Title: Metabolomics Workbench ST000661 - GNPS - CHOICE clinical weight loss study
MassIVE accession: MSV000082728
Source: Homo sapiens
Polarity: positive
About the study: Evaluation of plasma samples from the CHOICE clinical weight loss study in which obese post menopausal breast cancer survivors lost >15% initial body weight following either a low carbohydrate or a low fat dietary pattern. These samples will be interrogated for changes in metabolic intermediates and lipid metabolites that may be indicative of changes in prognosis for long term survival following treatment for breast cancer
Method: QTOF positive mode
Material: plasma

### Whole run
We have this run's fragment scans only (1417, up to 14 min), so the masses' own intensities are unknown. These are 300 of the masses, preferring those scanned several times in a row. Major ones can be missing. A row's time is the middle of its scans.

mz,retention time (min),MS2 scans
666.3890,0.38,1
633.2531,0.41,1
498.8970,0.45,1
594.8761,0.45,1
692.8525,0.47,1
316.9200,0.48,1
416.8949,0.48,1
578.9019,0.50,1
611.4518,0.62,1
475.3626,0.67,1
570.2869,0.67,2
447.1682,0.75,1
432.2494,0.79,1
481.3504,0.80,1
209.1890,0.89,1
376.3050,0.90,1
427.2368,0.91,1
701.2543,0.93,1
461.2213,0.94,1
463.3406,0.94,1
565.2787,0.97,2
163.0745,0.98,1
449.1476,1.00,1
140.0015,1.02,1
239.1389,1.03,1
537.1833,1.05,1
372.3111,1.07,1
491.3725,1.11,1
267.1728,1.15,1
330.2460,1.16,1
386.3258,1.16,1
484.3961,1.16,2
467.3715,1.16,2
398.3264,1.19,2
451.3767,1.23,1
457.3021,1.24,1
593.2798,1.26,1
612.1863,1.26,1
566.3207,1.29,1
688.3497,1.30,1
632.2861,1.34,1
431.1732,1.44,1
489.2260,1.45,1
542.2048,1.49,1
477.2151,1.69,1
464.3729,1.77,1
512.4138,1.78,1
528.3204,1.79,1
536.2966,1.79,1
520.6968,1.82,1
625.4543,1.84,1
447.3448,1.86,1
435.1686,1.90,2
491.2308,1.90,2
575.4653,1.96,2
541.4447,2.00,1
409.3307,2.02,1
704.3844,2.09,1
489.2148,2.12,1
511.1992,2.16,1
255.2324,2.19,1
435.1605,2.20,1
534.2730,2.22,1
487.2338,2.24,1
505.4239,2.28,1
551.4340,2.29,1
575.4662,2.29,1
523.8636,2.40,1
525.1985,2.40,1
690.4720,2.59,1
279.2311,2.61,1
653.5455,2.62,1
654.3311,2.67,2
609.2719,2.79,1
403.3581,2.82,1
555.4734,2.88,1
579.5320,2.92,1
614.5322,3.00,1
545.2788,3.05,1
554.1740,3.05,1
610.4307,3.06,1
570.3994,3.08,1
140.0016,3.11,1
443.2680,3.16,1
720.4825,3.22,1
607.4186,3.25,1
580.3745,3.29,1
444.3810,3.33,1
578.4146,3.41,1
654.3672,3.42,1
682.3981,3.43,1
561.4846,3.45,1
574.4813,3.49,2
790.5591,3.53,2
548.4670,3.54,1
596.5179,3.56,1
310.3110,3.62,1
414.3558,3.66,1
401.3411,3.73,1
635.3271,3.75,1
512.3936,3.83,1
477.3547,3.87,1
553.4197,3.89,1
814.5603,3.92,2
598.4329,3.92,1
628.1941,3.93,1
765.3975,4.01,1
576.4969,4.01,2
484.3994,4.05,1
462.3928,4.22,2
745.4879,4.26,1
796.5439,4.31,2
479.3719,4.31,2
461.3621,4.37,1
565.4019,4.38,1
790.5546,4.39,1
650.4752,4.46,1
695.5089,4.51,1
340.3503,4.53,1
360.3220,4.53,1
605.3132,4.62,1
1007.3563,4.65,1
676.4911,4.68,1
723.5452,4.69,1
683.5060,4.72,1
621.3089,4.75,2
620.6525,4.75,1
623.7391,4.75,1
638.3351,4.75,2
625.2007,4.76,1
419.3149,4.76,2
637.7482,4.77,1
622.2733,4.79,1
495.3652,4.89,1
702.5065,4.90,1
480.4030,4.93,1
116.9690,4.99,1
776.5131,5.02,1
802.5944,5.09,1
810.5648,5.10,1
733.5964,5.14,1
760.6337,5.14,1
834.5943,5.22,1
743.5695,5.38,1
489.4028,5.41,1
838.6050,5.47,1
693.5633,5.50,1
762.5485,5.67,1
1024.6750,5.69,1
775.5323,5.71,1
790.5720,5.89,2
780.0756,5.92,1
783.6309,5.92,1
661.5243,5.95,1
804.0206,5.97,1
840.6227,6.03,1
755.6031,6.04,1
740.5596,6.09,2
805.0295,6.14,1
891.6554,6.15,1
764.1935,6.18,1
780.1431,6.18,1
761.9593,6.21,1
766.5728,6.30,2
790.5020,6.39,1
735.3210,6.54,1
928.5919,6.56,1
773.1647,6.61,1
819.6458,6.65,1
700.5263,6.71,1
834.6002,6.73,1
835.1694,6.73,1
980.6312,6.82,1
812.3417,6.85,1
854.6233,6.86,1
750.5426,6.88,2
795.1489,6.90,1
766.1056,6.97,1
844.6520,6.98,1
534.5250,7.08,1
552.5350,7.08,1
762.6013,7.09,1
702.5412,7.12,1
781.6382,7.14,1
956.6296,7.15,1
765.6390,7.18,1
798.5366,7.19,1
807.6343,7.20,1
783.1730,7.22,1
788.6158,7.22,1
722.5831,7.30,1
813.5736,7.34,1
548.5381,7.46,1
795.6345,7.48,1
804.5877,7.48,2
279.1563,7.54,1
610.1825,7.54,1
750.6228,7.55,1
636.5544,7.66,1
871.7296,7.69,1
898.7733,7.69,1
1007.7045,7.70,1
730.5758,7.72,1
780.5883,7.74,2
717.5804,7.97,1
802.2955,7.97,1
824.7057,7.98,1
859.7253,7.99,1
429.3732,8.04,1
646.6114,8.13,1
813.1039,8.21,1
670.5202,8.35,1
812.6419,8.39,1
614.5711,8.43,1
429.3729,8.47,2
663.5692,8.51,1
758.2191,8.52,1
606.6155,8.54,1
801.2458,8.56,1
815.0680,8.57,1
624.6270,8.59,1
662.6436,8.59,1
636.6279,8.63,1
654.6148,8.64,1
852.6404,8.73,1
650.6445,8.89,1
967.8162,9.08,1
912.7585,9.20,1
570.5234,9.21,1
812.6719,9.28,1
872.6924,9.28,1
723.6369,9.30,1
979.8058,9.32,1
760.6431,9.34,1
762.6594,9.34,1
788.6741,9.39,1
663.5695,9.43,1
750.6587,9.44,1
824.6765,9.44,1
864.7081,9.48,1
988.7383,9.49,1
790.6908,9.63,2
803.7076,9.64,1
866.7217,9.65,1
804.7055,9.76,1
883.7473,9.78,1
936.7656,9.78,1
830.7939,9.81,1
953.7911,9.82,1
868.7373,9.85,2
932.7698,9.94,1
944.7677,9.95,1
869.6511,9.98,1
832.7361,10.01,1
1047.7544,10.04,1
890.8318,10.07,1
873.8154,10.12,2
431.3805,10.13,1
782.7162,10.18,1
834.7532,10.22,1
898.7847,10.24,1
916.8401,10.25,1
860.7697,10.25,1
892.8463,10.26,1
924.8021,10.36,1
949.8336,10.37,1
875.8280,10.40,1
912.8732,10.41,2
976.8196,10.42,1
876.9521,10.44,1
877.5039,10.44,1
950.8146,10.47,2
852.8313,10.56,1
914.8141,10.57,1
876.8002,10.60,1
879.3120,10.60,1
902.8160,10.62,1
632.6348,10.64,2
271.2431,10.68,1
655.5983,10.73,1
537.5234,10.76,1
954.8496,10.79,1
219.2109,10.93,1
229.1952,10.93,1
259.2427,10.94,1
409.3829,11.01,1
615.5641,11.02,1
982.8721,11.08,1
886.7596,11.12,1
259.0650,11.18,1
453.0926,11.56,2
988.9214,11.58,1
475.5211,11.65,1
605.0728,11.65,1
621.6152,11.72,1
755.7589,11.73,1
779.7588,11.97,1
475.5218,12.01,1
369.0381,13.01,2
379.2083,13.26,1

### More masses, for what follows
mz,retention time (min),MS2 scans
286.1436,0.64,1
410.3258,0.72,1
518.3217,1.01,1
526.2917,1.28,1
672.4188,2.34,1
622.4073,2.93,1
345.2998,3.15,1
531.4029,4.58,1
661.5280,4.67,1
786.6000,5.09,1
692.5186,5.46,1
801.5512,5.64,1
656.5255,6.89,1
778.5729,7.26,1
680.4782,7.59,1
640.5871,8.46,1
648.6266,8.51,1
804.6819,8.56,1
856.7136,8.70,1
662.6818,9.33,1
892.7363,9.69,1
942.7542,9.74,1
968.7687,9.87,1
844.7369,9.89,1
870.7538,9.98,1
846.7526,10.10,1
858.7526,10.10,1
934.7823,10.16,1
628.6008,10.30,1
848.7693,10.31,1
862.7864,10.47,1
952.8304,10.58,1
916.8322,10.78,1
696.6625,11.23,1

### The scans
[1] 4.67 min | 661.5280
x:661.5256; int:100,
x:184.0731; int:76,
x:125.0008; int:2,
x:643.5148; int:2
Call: [M+H]+ of SM 31:1;O2, C36H73N2O6P (rule-based lipid annotation). Sum composition; the individual chains are not resolved.
Annotated peaks: 184.0731 = C5H15NO4P+; 661.5256 = C36H74N2O6P+ (precursor)

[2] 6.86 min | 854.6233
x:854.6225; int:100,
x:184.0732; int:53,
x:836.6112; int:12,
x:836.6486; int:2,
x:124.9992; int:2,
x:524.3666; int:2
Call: Probably PC 40:4;O, C48H88NO9P, as [M+H]+. A better scan would help confirm this. (p = 0.75).
Annotated peaks: 184.0732 = C5H15NO4P+; 854.6225 = C48H89NO9P+ (precursor)

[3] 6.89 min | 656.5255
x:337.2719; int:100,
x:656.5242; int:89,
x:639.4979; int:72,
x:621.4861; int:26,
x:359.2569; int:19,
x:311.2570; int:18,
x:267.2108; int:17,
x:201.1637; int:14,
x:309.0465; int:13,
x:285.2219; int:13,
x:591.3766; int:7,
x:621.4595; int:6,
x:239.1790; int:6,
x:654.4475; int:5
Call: Lipid: DG 18:2_20:5 (C41H66O5, [M+NH4]+).
Annotated peaks: 201.1637 = C15H21+; 239.1790 = C18H23+; 267.2108 = C20H27+; 285.2219 = C20H29O+; 311.2570 = C19H35O3+; 359.2569 = C23H35O3+; 621.4861 = C41H65O4+ loss of H2O + NH3; 639.4979 = C41H67O5+ loss of NH3; 656.5242 = C41H70NO5+ (precursor)

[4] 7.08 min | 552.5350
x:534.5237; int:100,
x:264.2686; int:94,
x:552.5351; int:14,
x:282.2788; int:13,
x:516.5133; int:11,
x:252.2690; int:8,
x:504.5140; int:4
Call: Level 3: Cer 18:1;O2/17:0 | C35H69NO3 | [M+H]+. Double-bond positions are not determined.
Annotated peaks: 252.2690 = C17H34N+; 264.2686 = C18H34N+; 282.2788 = C18H36NO+; 516.5133 = C35H66NO+ loss of 2 H2O; 534.5237 = C35H68NO2+ loss of H2O; 552.5351 = C35H70NO3+ (precursor)

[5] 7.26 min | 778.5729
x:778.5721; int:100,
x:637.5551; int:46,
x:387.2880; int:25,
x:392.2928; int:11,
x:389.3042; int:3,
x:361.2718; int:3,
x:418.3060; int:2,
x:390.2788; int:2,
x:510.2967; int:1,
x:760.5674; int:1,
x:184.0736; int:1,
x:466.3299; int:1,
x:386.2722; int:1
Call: Tentatively the lipid PE O-40:6 (C45H80NO7P, [M+H]+). (p = 0.55).
Annotated peaks: 387.2880 = C25H39O3+; 389.3042 = C25H41O3+; 418.3060 = C22H45NO4P+; 637.5551 = C43H73O3+; 778.5721 = C45H81NO7P+ (precursor)

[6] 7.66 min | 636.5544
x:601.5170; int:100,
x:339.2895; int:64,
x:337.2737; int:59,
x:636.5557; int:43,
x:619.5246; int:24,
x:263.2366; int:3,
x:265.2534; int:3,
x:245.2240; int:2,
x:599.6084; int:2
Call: Fragments are those of a diacylglycerol. Mass fits DG 18:1_18:2, C39H70O5, as [M+NH4]+.
Annotated peaks: 337.2737 = C21H37O3+; 339.2895 = C21H39O3+; 601.5170 = C39H69O4+ loss of H2O + NH3; 636.5557 = C39H74NO5+ (precursor)

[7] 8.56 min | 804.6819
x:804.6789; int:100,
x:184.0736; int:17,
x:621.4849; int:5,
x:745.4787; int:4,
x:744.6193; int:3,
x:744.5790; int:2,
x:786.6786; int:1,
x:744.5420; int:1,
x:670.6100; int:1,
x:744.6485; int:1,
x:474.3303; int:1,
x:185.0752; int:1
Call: [M+H]+ of PC O-38:0, C46H94NO7P (rule-based lipid annotation).
Annotated peaks: 184.0736 = C5H15NO4P+; 621.4849 = C34H70O7P+; 804.6789 = C46H95NO7P+ (precursor)

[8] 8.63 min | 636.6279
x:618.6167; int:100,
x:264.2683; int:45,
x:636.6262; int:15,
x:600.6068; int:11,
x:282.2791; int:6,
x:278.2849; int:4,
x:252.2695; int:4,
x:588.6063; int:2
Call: Lipid: Cer 18:1;O2/23:0 (C41H81NO3, [M+H]+). Double-bond positions are not determined.
Annotated peaks: 264.2683 = C18H34N+; 278.2849 = C19H36N+; 282.2791 = C18H36NO+; 600.6068 = C41H78NO+ loss of 2 H2O; 618.6167 = C41H80NO2+ loss of H2O; 636.6262 = C41H82NO3+ (precursor)

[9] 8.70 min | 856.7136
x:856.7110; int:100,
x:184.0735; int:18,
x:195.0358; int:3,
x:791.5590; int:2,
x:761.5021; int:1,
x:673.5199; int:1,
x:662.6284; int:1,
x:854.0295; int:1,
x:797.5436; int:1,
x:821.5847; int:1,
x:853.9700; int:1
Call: ether phosphatidylcholine; PC O-42:2; C50H98NO7P; [M+H]+. Only the total of carbons and double bonds is known.
Annotated peaks: 184.0735 = C5H15NO4P+; 673.5199 = C38H74O7P+; 856.7110 = C50H99NO7P+ (precursor)

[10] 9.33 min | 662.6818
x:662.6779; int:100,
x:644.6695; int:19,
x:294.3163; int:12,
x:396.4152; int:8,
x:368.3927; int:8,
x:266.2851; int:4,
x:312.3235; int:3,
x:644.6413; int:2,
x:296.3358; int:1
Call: Probably Cer 44:0;O2, C44H89NO3, as [M+H-H2O]+. (p = 0.84).
Annotated peaks: 266.2851 = C18H36N+; 294.3163 = C20H40N+; 644.6695 = C44H86NO+ loss of H2O; 662.6779 = C44H88NO2+ (precursor)

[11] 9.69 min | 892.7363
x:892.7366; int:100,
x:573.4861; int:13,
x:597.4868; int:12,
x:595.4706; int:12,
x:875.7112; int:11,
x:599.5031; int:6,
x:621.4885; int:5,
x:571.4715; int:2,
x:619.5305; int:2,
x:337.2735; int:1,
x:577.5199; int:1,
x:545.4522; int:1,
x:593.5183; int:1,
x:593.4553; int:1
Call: [M+NH4]+ of TG 54:8, C57H94O6 (rule-based lipid annotation). Sum composition; the individual chains are not resolved.
Annotated peaks: 337.2735 = C21H37O3+; 571.4715 = C37H63O4+; 573.4861 = C37H65O4+; 577.5199 = C37H69O4+; 593.4553 = C39H61O4+; 593.5183 = C40H67NO2+•; 595.4706 = C39H63O4+; 597.4868 = C39H65O4+; 599.5031 = C39H67O4+; 619.5305 = C39H71O5+; 621.4885 = C41H65O4+; 875.7112 = C57H95O6+ loss of NH3; 892.7366 = C57H98NO6+ (precursor)

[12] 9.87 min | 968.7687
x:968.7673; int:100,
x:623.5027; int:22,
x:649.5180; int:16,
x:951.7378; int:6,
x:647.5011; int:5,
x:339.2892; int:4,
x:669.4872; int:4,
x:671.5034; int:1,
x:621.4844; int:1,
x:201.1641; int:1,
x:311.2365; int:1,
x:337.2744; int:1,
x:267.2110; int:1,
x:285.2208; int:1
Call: Lipid: TG 60:12 (C63H98O6, [M+NH4]+). Only the total of carbons and double bonds is known.
Annotated peaks: 201.1641 = C15H21+; 267.2110 = C20H27+; 311.2365 = C22H31O+; 337.2744 = C21H37O3+; 339.2892 = C21H39O3+; 621.4844 = C41H65O4+; 623.5027 = C41H67O4+; 647.5011 = C43H67O4+; 649.5180 = C43H69O4+; 669.4872 = C45H65O4+; 671.5034 = C45H67O4+; 968.7673 = C63H102NO6+ (precursor)

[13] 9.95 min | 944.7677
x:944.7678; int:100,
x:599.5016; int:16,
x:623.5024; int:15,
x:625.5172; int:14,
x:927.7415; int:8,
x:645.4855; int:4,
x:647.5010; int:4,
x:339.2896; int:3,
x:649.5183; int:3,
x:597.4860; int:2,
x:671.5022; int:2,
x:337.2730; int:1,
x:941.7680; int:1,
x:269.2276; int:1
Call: triacylglycerol; TG 58:10; C61H98O6; [M+NH4]+.
Annotated peaks: 269.2276 = C20H29+; 337.2730 = C21H37O3+; 339.2896 = C21H39O3+; 597.4860 = C39H65O4+; 599.5016 = C39H67O4+; 623.5024 = C41H67O4+; 625.5172 = C41H69O4+; 645.4855 = C43H65O4+; 647.5010 = C43H67O4+; 649.5183 = C43H69O4+; 671.5022 = C45H67O4+; 927.7415 = C61H99O6+ loss of NH3; 944.7678 = C61H102NO6+ (precursor)

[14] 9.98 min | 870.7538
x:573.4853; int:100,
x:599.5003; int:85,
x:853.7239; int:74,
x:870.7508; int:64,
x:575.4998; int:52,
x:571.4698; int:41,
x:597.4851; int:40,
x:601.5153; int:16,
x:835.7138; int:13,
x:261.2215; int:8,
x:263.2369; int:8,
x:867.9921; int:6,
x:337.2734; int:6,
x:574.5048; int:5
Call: Level 3: TG 52:5 | C55H96O6 | [M+NH4]+. Only the total of carbons and double bonds is known.
Annotated peaks: 261.2215 = C18H29O+; 263.2369 = C18H31O+; 337.2734 = C21H37O3+; 571.4698 = C37H63O4+; 573.4853 = C37H65O4+; 574.5048 = C33H68NO6+; 597.4851 = C39H65O4+; 599.5003 = C39H67O4+; 835.7138 = C55H95O5+ loss of H2O + NH3; 853.7239 = C55H97O6+ loss of NH3; 870.7508 = C55H100NO6+ (precursor)

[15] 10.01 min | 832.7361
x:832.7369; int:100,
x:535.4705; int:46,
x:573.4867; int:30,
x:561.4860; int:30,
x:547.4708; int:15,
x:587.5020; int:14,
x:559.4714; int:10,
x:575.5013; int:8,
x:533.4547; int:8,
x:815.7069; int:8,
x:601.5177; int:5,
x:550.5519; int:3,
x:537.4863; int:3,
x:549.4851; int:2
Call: triacylglycerol; TG 49:3; C52H94O6; [M+NH4]+.
Annotated peaks: 533.4547 = C34H61O4+; 535.4705 = C34H63O4+; 537.4863 = C34H65O4+; 547.4708 = C35H63O4+; 549.4851 = C35H65O4+; 559.4714 = C36H63O4+; 561.4860 = C36H65O4+; 573.4867 = C37H65O4+; 575.5013 = C37H67O4+; 587.5020 = C38H67O4+; 601.5177 = C39H69O4+; 832.7369 = C52H98NO6+ (precursor)

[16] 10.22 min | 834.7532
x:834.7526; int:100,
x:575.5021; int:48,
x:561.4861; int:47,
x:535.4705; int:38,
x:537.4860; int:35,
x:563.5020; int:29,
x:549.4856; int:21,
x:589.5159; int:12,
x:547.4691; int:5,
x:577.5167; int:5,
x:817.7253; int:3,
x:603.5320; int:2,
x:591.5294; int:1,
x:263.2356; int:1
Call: triacylglycerol; TG 49:2; C52H96O6; [M+NH4]+. Only the total of carbons and double bonds is known.
Annotated peaks: 535.4705 = C34H63O4+; 537.4860 = C34H65O4+; 549.4856 = C35H65O4+; 561.4861 = C36H65O4+; 563.5020 = C36H67O4+; 575.5021 = C37H67O4+; 577.5167 = C37H69O4+; 589.5159 = C38H69O4+; 817.7253 = C52H97O6+ loss of NH3; 834.7526 = C52H100NO6+ (precursor)

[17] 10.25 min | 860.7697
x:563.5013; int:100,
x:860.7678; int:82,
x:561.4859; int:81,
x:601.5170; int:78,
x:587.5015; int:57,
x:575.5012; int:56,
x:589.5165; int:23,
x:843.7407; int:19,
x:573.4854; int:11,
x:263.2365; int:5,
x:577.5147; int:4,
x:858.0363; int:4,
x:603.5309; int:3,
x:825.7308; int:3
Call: triacylglycerol; TG 51:3; C54H98O6; [M+NH4]+.
Annotated peaks: 263.2365 = C18H31O+; 561.4859 = C36H65O4+; 563.5013 = C36H67O4+; 573.4854 = C37H65O4+; 575.5012 = C37H67O4+; 587.5015 = C38H67O4+; 589.5165 = C38H69O4+; 601.5170 = C39H69O4+; 843.7407 = C54H99O6+ loss of NH3; 860.7678 = C54H102NO6+ (precursor)

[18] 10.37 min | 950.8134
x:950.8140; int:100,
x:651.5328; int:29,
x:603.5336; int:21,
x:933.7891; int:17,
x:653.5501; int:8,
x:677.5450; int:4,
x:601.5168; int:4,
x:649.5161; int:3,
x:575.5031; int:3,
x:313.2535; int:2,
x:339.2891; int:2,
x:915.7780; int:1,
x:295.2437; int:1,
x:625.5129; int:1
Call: [M+NH4]+ of TG 58:7, C61H104O6 (rule-based lipid annotation).
Annotated peaks: 295.2437 = C22H31+; 313.2535 = C22H33O+; 339.2891 = C21H39O3+; 575.5031 = C37H67O4+; 601.5168 = C39H69O4+; 603.5336 = C39H71O4+; 649.5161 = C43H69O4+; 651.5328 = C43H71O4+; 653.5501 = C43H73O4+; 915.7780 = C61H103O5+ loss of H2O + NH3; 933.7891 = C61H105O6+ loss of NH3; 950.8140 = C61H108NO6+ (precursor)

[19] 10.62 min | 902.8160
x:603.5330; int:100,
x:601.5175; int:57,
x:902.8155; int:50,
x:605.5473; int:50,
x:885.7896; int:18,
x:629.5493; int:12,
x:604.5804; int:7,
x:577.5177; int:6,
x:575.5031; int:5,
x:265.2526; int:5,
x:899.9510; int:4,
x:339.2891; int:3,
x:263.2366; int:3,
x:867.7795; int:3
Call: Lipid: TG 54:3 (C57H104O6, [M+NH4]+). Sum composition; the individual chains are not resolved.
Annotated peaks: 265.2526 = C18H33O+; 575.5031 = C37H67O4+; 577.5177 = C37H69O4+; 601.5175 = C39H69O4+; 603.5330 = C39H71O4+; 605.5473 = C39H73O4+; 629.5493 = C41H73O4+; 885.7896 = C57H105O6+ loss of NH3; 902.8155 = C57H108NO6+ (precursor)

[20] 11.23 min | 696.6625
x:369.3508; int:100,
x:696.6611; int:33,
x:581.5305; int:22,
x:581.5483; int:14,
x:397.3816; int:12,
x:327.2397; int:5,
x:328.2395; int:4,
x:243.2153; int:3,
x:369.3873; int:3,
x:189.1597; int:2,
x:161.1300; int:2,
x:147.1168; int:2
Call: Lipid: CE 20:1 (C47H82O2, [M+NH4]+). Double-bond position and branching are not determined.
Annotated peaks: 369.3508 = C27H45+; 397.3816 = C29H49+; 581.5305 = C40H69O2+; 696.6611 = C47H86NO2+ (precursor)

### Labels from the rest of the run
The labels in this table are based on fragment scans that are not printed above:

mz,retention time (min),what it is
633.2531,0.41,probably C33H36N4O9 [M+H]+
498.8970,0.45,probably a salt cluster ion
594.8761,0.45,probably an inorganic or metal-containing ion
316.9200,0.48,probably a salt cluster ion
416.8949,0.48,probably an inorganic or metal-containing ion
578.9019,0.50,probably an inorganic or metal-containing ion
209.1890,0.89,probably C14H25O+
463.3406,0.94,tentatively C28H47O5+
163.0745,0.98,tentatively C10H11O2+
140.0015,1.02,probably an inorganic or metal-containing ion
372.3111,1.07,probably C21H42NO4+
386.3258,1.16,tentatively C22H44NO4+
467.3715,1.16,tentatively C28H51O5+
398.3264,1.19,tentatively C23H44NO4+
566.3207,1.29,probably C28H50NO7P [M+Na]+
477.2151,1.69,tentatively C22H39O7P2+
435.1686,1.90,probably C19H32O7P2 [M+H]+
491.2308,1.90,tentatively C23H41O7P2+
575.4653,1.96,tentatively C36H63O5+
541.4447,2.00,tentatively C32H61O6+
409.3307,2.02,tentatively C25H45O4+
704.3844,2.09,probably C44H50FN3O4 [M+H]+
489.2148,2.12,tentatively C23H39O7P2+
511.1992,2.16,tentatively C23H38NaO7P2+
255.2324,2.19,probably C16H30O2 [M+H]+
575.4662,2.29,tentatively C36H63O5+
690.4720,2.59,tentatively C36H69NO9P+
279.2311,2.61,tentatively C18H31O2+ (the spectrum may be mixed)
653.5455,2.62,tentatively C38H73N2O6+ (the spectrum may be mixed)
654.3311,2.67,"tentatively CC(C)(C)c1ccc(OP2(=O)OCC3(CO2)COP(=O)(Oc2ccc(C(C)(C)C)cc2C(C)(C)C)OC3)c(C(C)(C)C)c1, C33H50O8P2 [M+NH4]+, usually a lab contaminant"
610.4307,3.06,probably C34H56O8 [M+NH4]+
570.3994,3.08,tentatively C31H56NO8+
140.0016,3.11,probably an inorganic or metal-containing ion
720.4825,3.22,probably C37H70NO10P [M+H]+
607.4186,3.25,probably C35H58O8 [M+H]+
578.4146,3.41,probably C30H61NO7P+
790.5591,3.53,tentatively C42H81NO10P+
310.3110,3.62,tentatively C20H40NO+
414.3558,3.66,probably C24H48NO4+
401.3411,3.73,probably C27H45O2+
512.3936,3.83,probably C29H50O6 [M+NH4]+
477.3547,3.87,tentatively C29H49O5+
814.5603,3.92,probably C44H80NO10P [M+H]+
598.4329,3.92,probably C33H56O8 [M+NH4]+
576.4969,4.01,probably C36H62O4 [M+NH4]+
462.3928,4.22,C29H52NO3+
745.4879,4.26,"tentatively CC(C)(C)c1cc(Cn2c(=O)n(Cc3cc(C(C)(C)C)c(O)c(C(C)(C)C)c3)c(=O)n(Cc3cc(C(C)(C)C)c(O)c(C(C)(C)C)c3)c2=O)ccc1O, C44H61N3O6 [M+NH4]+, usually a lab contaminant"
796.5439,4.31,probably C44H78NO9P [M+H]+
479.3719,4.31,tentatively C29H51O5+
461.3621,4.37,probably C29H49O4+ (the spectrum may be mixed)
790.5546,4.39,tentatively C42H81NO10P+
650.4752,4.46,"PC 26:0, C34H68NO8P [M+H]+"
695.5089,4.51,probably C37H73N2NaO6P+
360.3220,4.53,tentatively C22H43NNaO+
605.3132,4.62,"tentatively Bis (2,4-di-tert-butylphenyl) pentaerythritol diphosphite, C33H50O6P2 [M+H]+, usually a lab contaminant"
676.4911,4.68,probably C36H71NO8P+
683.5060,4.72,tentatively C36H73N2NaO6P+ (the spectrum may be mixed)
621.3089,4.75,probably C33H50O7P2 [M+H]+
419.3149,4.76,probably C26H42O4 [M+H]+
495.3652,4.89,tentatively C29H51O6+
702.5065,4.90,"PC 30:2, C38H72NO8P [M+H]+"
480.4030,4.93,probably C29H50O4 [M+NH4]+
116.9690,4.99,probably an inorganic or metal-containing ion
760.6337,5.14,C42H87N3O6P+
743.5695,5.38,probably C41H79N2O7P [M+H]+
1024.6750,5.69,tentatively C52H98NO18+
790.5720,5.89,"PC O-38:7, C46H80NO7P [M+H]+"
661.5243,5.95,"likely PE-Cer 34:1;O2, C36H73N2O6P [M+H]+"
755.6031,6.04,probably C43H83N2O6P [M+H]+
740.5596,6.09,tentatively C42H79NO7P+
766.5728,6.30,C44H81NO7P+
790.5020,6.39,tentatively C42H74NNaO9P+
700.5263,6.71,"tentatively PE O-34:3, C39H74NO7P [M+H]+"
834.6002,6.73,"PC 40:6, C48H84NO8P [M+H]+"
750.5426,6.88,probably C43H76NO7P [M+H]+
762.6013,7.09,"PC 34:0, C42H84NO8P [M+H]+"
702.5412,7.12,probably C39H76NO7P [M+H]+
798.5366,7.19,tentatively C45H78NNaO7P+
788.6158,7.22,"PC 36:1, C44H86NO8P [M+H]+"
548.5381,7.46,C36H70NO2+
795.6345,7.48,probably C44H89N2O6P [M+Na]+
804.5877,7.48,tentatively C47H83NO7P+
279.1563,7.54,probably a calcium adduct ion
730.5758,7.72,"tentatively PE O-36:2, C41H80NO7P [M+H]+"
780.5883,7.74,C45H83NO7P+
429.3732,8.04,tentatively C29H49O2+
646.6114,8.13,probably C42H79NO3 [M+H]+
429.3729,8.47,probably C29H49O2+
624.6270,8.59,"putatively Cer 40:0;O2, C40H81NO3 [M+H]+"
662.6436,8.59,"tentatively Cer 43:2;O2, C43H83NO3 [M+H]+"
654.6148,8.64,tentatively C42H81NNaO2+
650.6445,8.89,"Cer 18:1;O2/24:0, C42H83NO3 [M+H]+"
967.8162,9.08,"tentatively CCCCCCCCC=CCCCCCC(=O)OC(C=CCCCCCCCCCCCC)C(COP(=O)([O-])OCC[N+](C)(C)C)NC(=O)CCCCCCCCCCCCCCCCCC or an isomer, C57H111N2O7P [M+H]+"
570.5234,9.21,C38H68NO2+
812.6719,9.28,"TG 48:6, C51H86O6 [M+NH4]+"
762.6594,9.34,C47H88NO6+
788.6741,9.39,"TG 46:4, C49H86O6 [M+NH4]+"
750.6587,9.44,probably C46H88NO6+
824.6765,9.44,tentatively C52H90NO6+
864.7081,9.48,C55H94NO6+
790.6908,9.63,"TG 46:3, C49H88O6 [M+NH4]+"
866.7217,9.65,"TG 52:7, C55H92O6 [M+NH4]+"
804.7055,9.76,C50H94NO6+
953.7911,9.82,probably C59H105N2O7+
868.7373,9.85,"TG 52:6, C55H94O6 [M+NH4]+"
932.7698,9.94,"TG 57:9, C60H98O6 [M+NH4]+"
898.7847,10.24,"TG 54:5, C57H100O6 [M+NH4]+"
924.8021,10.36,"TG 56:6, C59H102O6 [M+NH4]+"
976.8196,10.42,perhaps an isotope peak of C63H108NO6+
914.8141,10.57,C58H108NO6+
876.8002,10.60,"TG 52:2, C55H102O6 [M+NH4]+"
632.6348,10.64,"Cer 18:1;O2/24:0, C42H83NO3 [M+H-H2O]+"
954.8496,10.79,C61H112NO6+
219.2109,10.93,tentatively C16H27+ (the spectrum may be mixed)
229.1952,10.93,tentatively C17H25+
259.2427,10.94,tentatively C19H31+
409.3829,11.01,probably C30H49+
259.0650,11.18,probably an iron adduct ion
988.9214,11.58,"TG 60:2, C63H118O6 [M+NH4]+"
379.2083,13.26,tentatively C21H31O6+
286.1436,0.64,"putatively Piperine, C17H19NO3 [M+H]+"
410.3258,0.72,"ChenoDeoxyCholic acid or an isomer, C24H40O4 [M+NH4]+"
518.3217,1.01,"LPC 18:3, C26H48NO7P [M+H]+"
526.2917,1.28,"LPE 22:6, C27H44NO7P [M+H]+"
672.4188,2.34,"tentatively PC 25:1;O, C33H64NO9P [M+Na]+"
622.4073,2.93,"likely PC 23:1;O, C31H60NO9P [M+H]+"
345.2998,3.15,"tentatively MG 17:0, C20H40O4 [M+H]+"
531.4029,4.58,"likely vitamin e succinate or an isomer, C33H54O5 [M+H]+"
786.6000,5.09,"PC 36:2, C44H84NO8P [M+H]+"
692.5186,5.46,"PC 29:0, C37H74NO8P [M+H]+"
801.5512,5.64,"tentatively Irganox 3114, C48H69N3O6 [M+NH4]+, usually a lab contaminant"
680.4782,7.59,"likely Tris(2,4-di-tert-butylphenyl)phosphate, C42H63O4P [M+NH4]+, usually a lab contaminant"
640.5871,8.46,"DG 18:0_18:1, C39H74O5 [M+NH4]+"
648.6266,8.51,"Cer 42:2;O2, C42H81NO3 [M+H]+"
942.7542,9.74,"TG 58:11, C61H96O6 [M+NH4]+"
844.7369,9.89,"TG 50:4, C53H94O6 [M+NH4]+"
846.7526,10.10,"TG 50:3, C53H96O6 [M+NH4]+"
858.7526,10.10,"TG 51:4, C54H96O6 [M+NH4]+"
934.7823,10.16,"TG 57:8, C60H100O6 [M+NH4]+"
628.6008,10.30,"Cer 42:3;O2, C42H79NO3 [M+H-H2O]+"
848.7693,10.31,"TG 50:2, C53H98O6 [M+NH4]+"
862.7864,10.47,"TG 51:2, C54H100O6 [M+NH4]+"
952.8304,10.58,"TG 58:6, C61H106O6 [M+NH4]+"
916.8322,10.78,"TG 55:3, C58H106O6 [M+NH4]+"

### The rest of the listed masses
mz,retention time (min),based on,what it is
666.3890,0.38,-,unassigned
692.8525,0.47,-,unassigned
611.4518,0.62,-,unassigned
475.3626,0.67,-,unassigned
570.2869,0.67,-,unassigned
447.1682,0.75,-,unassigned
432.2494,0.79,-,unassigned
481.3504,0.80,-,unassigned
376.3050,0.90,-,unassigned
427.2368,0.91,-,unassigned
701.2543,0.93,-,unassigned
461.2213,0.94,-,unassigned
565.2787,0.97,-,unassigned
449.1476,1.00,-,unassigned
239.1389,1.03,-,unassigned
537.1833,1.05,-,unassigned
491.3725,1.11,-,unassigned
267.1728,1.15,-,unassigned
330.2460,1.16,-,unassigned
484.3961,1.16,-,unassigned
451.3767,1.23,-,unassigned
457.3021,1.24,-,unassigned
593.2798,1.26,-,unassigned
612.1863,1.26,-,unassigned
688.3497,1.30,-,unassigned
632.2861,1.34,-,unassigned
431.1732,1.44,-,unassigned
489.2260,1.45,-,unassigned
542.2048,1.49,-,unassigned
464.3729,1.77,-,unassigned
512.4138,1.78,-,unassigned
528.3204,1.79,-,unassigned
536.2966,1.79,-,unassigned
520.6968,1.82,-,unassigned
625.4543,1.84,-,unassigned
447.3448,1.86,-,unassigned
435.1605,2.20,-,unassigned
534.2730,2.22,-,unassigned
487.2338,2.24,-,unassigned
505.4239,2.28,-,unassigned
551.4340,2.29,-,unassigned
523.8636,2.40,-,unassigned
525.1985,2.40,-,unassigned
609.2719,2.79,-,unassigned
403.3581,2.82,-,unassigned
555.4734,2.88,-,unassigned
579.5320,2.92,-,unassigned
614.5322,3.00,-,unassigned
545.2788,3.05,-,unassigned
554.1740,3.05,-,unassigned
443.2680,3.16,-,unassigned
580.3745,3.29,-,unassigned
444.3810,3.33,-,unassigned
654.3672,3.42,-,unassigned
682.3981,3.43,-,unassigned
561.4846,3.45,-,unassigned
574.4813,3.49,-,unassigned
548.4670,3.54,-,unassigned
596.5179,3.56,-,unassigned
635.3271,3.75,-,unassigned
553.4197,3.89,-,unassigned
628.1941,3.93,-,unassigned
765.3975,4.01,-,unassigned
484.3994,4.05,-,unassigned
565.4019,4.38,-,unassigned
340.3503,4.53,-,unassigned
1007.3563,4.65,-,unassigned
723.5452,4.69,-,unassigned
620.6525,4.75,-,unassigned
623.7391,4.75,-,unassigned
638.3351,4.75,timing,probably [M+NH4]+ of the molecule that gives 621.3089 (C33H50O7P2)
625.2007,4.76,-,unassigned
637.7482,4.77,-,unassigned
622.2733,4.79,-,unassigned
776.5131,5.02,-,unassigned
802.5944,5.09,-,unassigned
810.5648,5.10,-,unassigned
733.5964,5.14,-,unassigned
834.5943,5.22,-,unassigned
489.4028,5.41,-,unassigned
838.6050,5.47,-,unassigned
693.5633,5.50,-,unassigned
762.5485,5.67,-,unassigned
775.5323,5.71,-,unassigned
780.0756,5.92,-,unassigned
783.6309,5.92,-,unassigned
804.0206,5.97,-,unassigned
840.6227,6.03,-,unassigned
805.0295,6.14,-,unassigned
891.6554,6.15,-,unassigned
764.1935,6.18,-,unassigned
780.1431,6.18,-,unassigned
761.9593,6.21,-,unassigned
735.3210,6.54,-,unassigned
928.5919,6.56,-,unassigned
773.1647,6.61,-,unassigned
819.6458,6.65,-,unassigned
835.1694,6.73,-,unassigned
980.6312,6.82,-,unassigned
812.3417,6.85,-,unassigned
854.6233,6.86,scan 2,"likely PC 40:4;O, C48H88NO9P [M+H]+"
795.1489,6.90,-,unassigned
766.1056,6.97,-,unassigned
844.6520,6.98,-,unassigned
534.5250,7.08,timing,probably [M+H-H2O]+ of the molecule that gives 552.5350 (Cer 18:1;O2/17:0)
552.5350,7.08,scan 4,"Cer 18:1;O2/17:0, C35H69NO3 [M+H]+"
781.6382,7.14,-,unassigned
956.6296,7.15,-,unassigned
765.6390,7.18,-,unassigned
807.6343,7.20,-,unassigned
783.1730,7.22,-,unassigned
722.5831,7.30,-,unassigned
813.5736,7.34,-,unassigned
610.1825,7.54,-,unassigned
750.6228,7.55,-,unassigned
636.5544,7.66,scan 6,"DG 18:1_18:2, C39H70O5 [M+NH4]+"
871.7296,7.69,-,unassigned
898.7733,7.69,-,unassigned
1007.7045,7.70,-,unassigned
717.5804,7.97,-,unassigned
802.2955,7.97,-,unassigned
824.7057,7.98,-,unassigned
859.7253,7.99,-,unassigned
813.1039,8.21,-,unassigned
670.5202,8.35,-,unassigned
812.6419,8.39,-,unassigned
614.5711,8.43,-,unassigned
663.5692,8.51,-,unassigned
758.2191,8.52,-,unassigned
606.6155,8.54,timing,probably [M+H-H2O]+ of the molecule that gives 624.6270 (putatively Cer 40:0;O2)
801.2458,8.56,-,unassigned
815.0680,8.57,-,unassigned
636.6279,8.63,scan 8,"Cer 18:1;O2/23:0, C41H81NO3 [M+H]+"
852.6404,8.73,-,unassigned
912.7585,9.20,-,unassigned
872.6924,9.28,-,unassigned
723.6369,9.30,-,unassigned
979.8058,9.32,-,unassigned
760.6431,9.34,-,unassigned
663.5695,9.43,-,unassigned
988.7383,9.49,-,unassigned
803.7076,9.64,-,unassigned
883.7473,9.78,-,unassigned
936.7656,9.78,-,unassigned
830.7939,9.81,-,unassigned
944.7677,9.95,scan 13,"TG 58:10, C61H98O6 [M+NH4]+"
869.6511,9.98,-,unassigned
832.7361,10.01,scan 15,"TG 49:3, C52H94O6 [M+NH4]+"
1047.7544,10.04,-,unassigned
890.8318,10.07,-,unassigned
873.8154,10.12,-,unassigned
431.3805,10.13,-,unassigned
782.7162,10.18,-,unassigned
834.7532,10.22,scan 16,"TG 49:2, C52H96O6 [M+NH4]+"
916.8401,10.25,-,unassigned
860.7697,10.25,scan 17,"TG 51:3, C54H98O6 [M+NH4]+"
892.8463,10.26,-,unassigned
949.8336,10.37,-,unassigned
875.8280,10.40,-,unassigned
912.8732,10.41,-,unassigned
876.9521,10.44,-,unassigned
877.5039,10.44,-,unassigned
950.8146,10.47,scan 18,"TG 58:7, C61H104O6 [M+NH4]+"
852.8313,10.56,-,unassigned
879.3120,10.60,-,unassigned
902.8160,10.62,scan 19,"TG 54:3, C57H104O6 [M+NH4]+"
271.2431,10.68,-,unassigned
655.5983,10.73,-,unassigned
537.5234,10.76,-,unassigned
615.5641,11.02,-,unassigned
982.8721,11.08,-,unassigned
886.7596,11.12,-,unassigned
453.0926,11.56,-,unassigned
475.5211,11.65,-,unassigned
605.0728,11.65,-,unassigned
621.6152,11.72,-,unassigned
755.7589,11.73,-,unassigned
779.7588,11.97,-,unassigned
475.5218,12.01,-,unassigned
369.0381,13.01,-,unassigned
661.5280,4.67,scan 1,"SM 31:1;O2, C36H73N2O6P [M+H]+"
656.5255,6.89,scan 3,"DG 18:2_20:5, C41H66O5 [M+NH4]+"
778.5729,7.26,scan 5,"tentatively PE O-40:6, C45H80NO7P [M+H]+"
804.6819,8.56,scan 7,"PC O-38:0, C46H94NO7P [M+H]+"
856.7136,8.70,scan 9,"PC O-42:2, C50H98NO7P [M+H]+"
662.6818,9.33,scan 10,"likely Cer 44:0;O2, C44H89NO3 [M+H-H2O]+"
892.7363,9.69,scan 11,"TG 54:8, C57H94O6 [M+NH4]+"
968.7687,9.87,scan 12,"TG 60:12, C63H98O6 [M+NH4]+"
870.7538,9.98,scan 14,"TG 52:5, C55H96O6 [M+NH4]+"
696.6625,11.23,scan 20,"CE 20:1, C47H82O2 [M+NH4]+"

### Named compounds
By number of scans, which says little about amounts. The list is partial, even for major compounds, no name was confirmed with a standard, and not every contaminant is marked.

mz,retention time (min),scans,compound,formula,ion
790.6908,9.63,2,TG 46:3,C49H88O6,[M+NH4]+
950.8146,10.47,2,TG 58:7,C61H104O6,[M+NH4]+
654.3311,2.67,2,"tentatively CC(C)(C)c1ccc(OP2(=O)OCC3(CO2)COP(=O)(Oc2ccc(C(C)(C)C)cc2C(C)(C)C)OC3)c(C(C)(C)C)c1, usually a lab contaminant",C33H50O8P2,[M+NH4]+
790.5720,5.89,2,PC O-38:7,C46H80NO7P,[M+H]+
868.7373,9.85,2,TG 52:6,C55H94O6,[M+NH4]+
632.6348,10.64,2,Cer 18:1;O2/24:0,C42H83NO3,[M+H-H2O]+
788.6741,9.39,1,TG 46:4,C49H86O6,[M+NH4]+
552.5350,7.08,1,Cer 18:1;O2/17:0,C35H69NO3,[M+H]+
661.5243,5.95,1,likely PE-Cer 34:1;O2,C36H73N2O6P,[M+H]+
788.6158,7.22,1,PC 36:1,C44H86NO8P,[M+H]+
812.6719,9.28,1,TG 48:6,C51H86O6,[M+NH4]+
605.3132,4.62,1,"tentatively Bis (2,4-di-tert-butylphenyl) pentaerythritol diphosphite, usually a lab contaminant",C33H50O6P2,[M+H]+
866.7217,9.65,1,TG 52:7,C55H92O6,[M+NH4]+
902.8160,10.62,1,TG 54:3,C57H104O6,[M+NH4]+
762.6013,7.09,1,PC 34:0,C42H84NO8P,[M+H]+
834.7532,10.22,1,TG 49:2,C52H96O6,[M+NH4]+
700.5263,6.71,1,tentatively PE O-34:3,C39H74NO7P,[M+H]+
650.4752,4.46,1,PC 26:0,C34H68NO8P,[M+H]+
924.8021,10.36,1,TG 56:6,C59H102O6,[M+NH4]+
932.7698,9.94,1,TG 57:9,C60H98O6,[M+NH4]+
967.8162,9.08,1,tentatively CCCCCCCCC=CCCCCCC(=O)OC(C=CCCCCCCCCCCCC)C(COP(=O)([O-])OCC[N+](C)(C)C)NC(=O)CCCCCCCCCCCCCCCCCC or an isomer,C57H111N2O7P,[M+H]+
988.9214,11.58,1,TG 60:2,C63H118O6,[M+NH4]+
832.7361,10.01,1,TG 49:3,C52H94O6,[M+NH4]+
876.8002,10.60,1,TG 52:2,C55H102O6,[M+NH4]+
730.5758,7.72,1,tentatively PE O-36:2,C41H80NO7P,[M+H]+
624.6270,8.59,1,putatively Cer 40:0;O2,C40H81NO3,[M+H]+
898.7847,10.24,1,TG 54:5,C57H100O6,[M+NH4]+
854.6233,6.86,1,likely PC 40:4;O,C48H88NO9P,[M+H]+
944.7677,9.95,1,TG 58:10,C61H98O6,[M+NH4]+
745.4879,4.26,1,"tentatively CC(C)(C)c1cc(Cn2c(=O)n(Cc3cc(C(C)(C)C)c(O)c(C(C)(C)C)c3)c(=O)n(Cc3cc(C(C)(C)C)c(O)c(C(C)(C)C)c3)c2=O)ccc1O, usually a lab contaminant",C44H61N3O6,[M+NH4]+
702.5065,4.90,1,PC 30:2,C38H72NO8P,[M+H]+
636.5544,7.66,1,DG 18:1_18:2,C39H70O5,[M+NH4]+
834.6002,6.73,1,PC 40:6,C48H84NO8P,[M+H]+
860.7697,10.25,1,TG 51:3,C54H98O6,[M+NH4]+
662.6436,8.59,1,tentatively Cer 43:2;O2,C43H83NO3,[M+H]+
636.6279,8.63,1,Cer 18:1;O2/23:0,C41H81NO3,[M+H]+
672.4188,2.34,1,tentatively PC 25:1;O,C33H64NO9P,[M+Na]+
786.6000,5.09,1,PC 36:2,C44H84NO8P,[M+H]+
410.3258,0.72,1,ChenoDeoxyCholic acid or an isomer,C24H40O4,[M+NH4]+
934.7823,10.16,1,TG 57:8,C60H100O6,[M+NH4]+
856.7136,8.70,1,PC O-42:2,C50H98NO7P,[M+H]+
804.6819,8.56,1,PC O-38:0,C46H94NO7P,[M+H]+
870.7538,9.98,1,TG 52:5,C55H96O6,[M+NH4]+
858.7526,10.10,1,TG 51:4,C54H96O6,[M+NH4]+
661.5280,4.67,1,SM 31:1;O2,C36H73N2O6P,[M+H]+
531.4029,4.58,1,likely vitamin e succinate or an isomer,C33H54O5,[M+H]+
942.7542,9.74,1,TG 58:11,C61H96O6,[M+NH4]+
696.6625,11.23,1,CE 20:1,C47H82O2,[M+NH4]+
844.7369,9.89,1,TG 50:4,C53H94O6,[M+NH4]+
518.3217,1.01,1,LPC 18:3,C26H48NO7P,[M+H]+
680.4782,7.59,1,"likely Tris(2,4-di-tert-butylphenyl)phosphate, usually a lab contaminant",C42H63O4P,[M+NH4]+
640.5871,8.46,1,DG 18:0_18:1,C39H74O5,[M+NH4]+
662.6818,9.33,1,likely Cer 44:0;O2,C44H89NO3,[M+H-H2O]+
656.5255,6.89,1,DG 18:2_20:5,C41H66O5,[M+NH4]+
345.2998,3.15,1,tentatively MG 17:0,C20H40O4,[M+H]+
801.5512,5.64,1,"tentatively Irganox 3114, usually a lab contaminant",C48H69N3O6,[M+NH4]+
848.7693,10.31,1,TG 50:2,C53H98O6,[M+NH4]+
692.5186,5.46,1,PC 29:0,C37H74NO8P,[M+H]+
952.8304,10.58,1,TG 58:6,C61H106O6,[M+NH4]+
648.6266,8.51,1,Cer 42:2;O2,C42H81NO3,[M+H]+
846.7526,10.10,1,TG 50:3,C53H96O6,[M+NH4]+
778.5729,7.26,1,tentatively PE O-40:6,C45H80NO7P,[M+H]+
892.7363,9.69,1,TG 54:8,C57H94O6,[M+NH4]+
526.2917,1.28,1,LPE 22:6,C27H44NO7P,[M+H]+
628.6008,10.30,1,Cer 42:3;O2,C42H79NO3,[M+H-H2O]+
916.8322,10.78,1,TG 55:3,C58H106O6,[M+NH4]+
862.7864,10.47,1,TG 51:2,C54H100O6,[M+NH4]+
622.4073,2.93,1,likely PC 23:1;O,C31H60NO9P,[M+H]+
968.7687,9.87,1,TG 60:12,C63H98O6,[M+NH4]+
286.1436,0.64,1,putatively Piperine,C17H19NO3,[M+H]+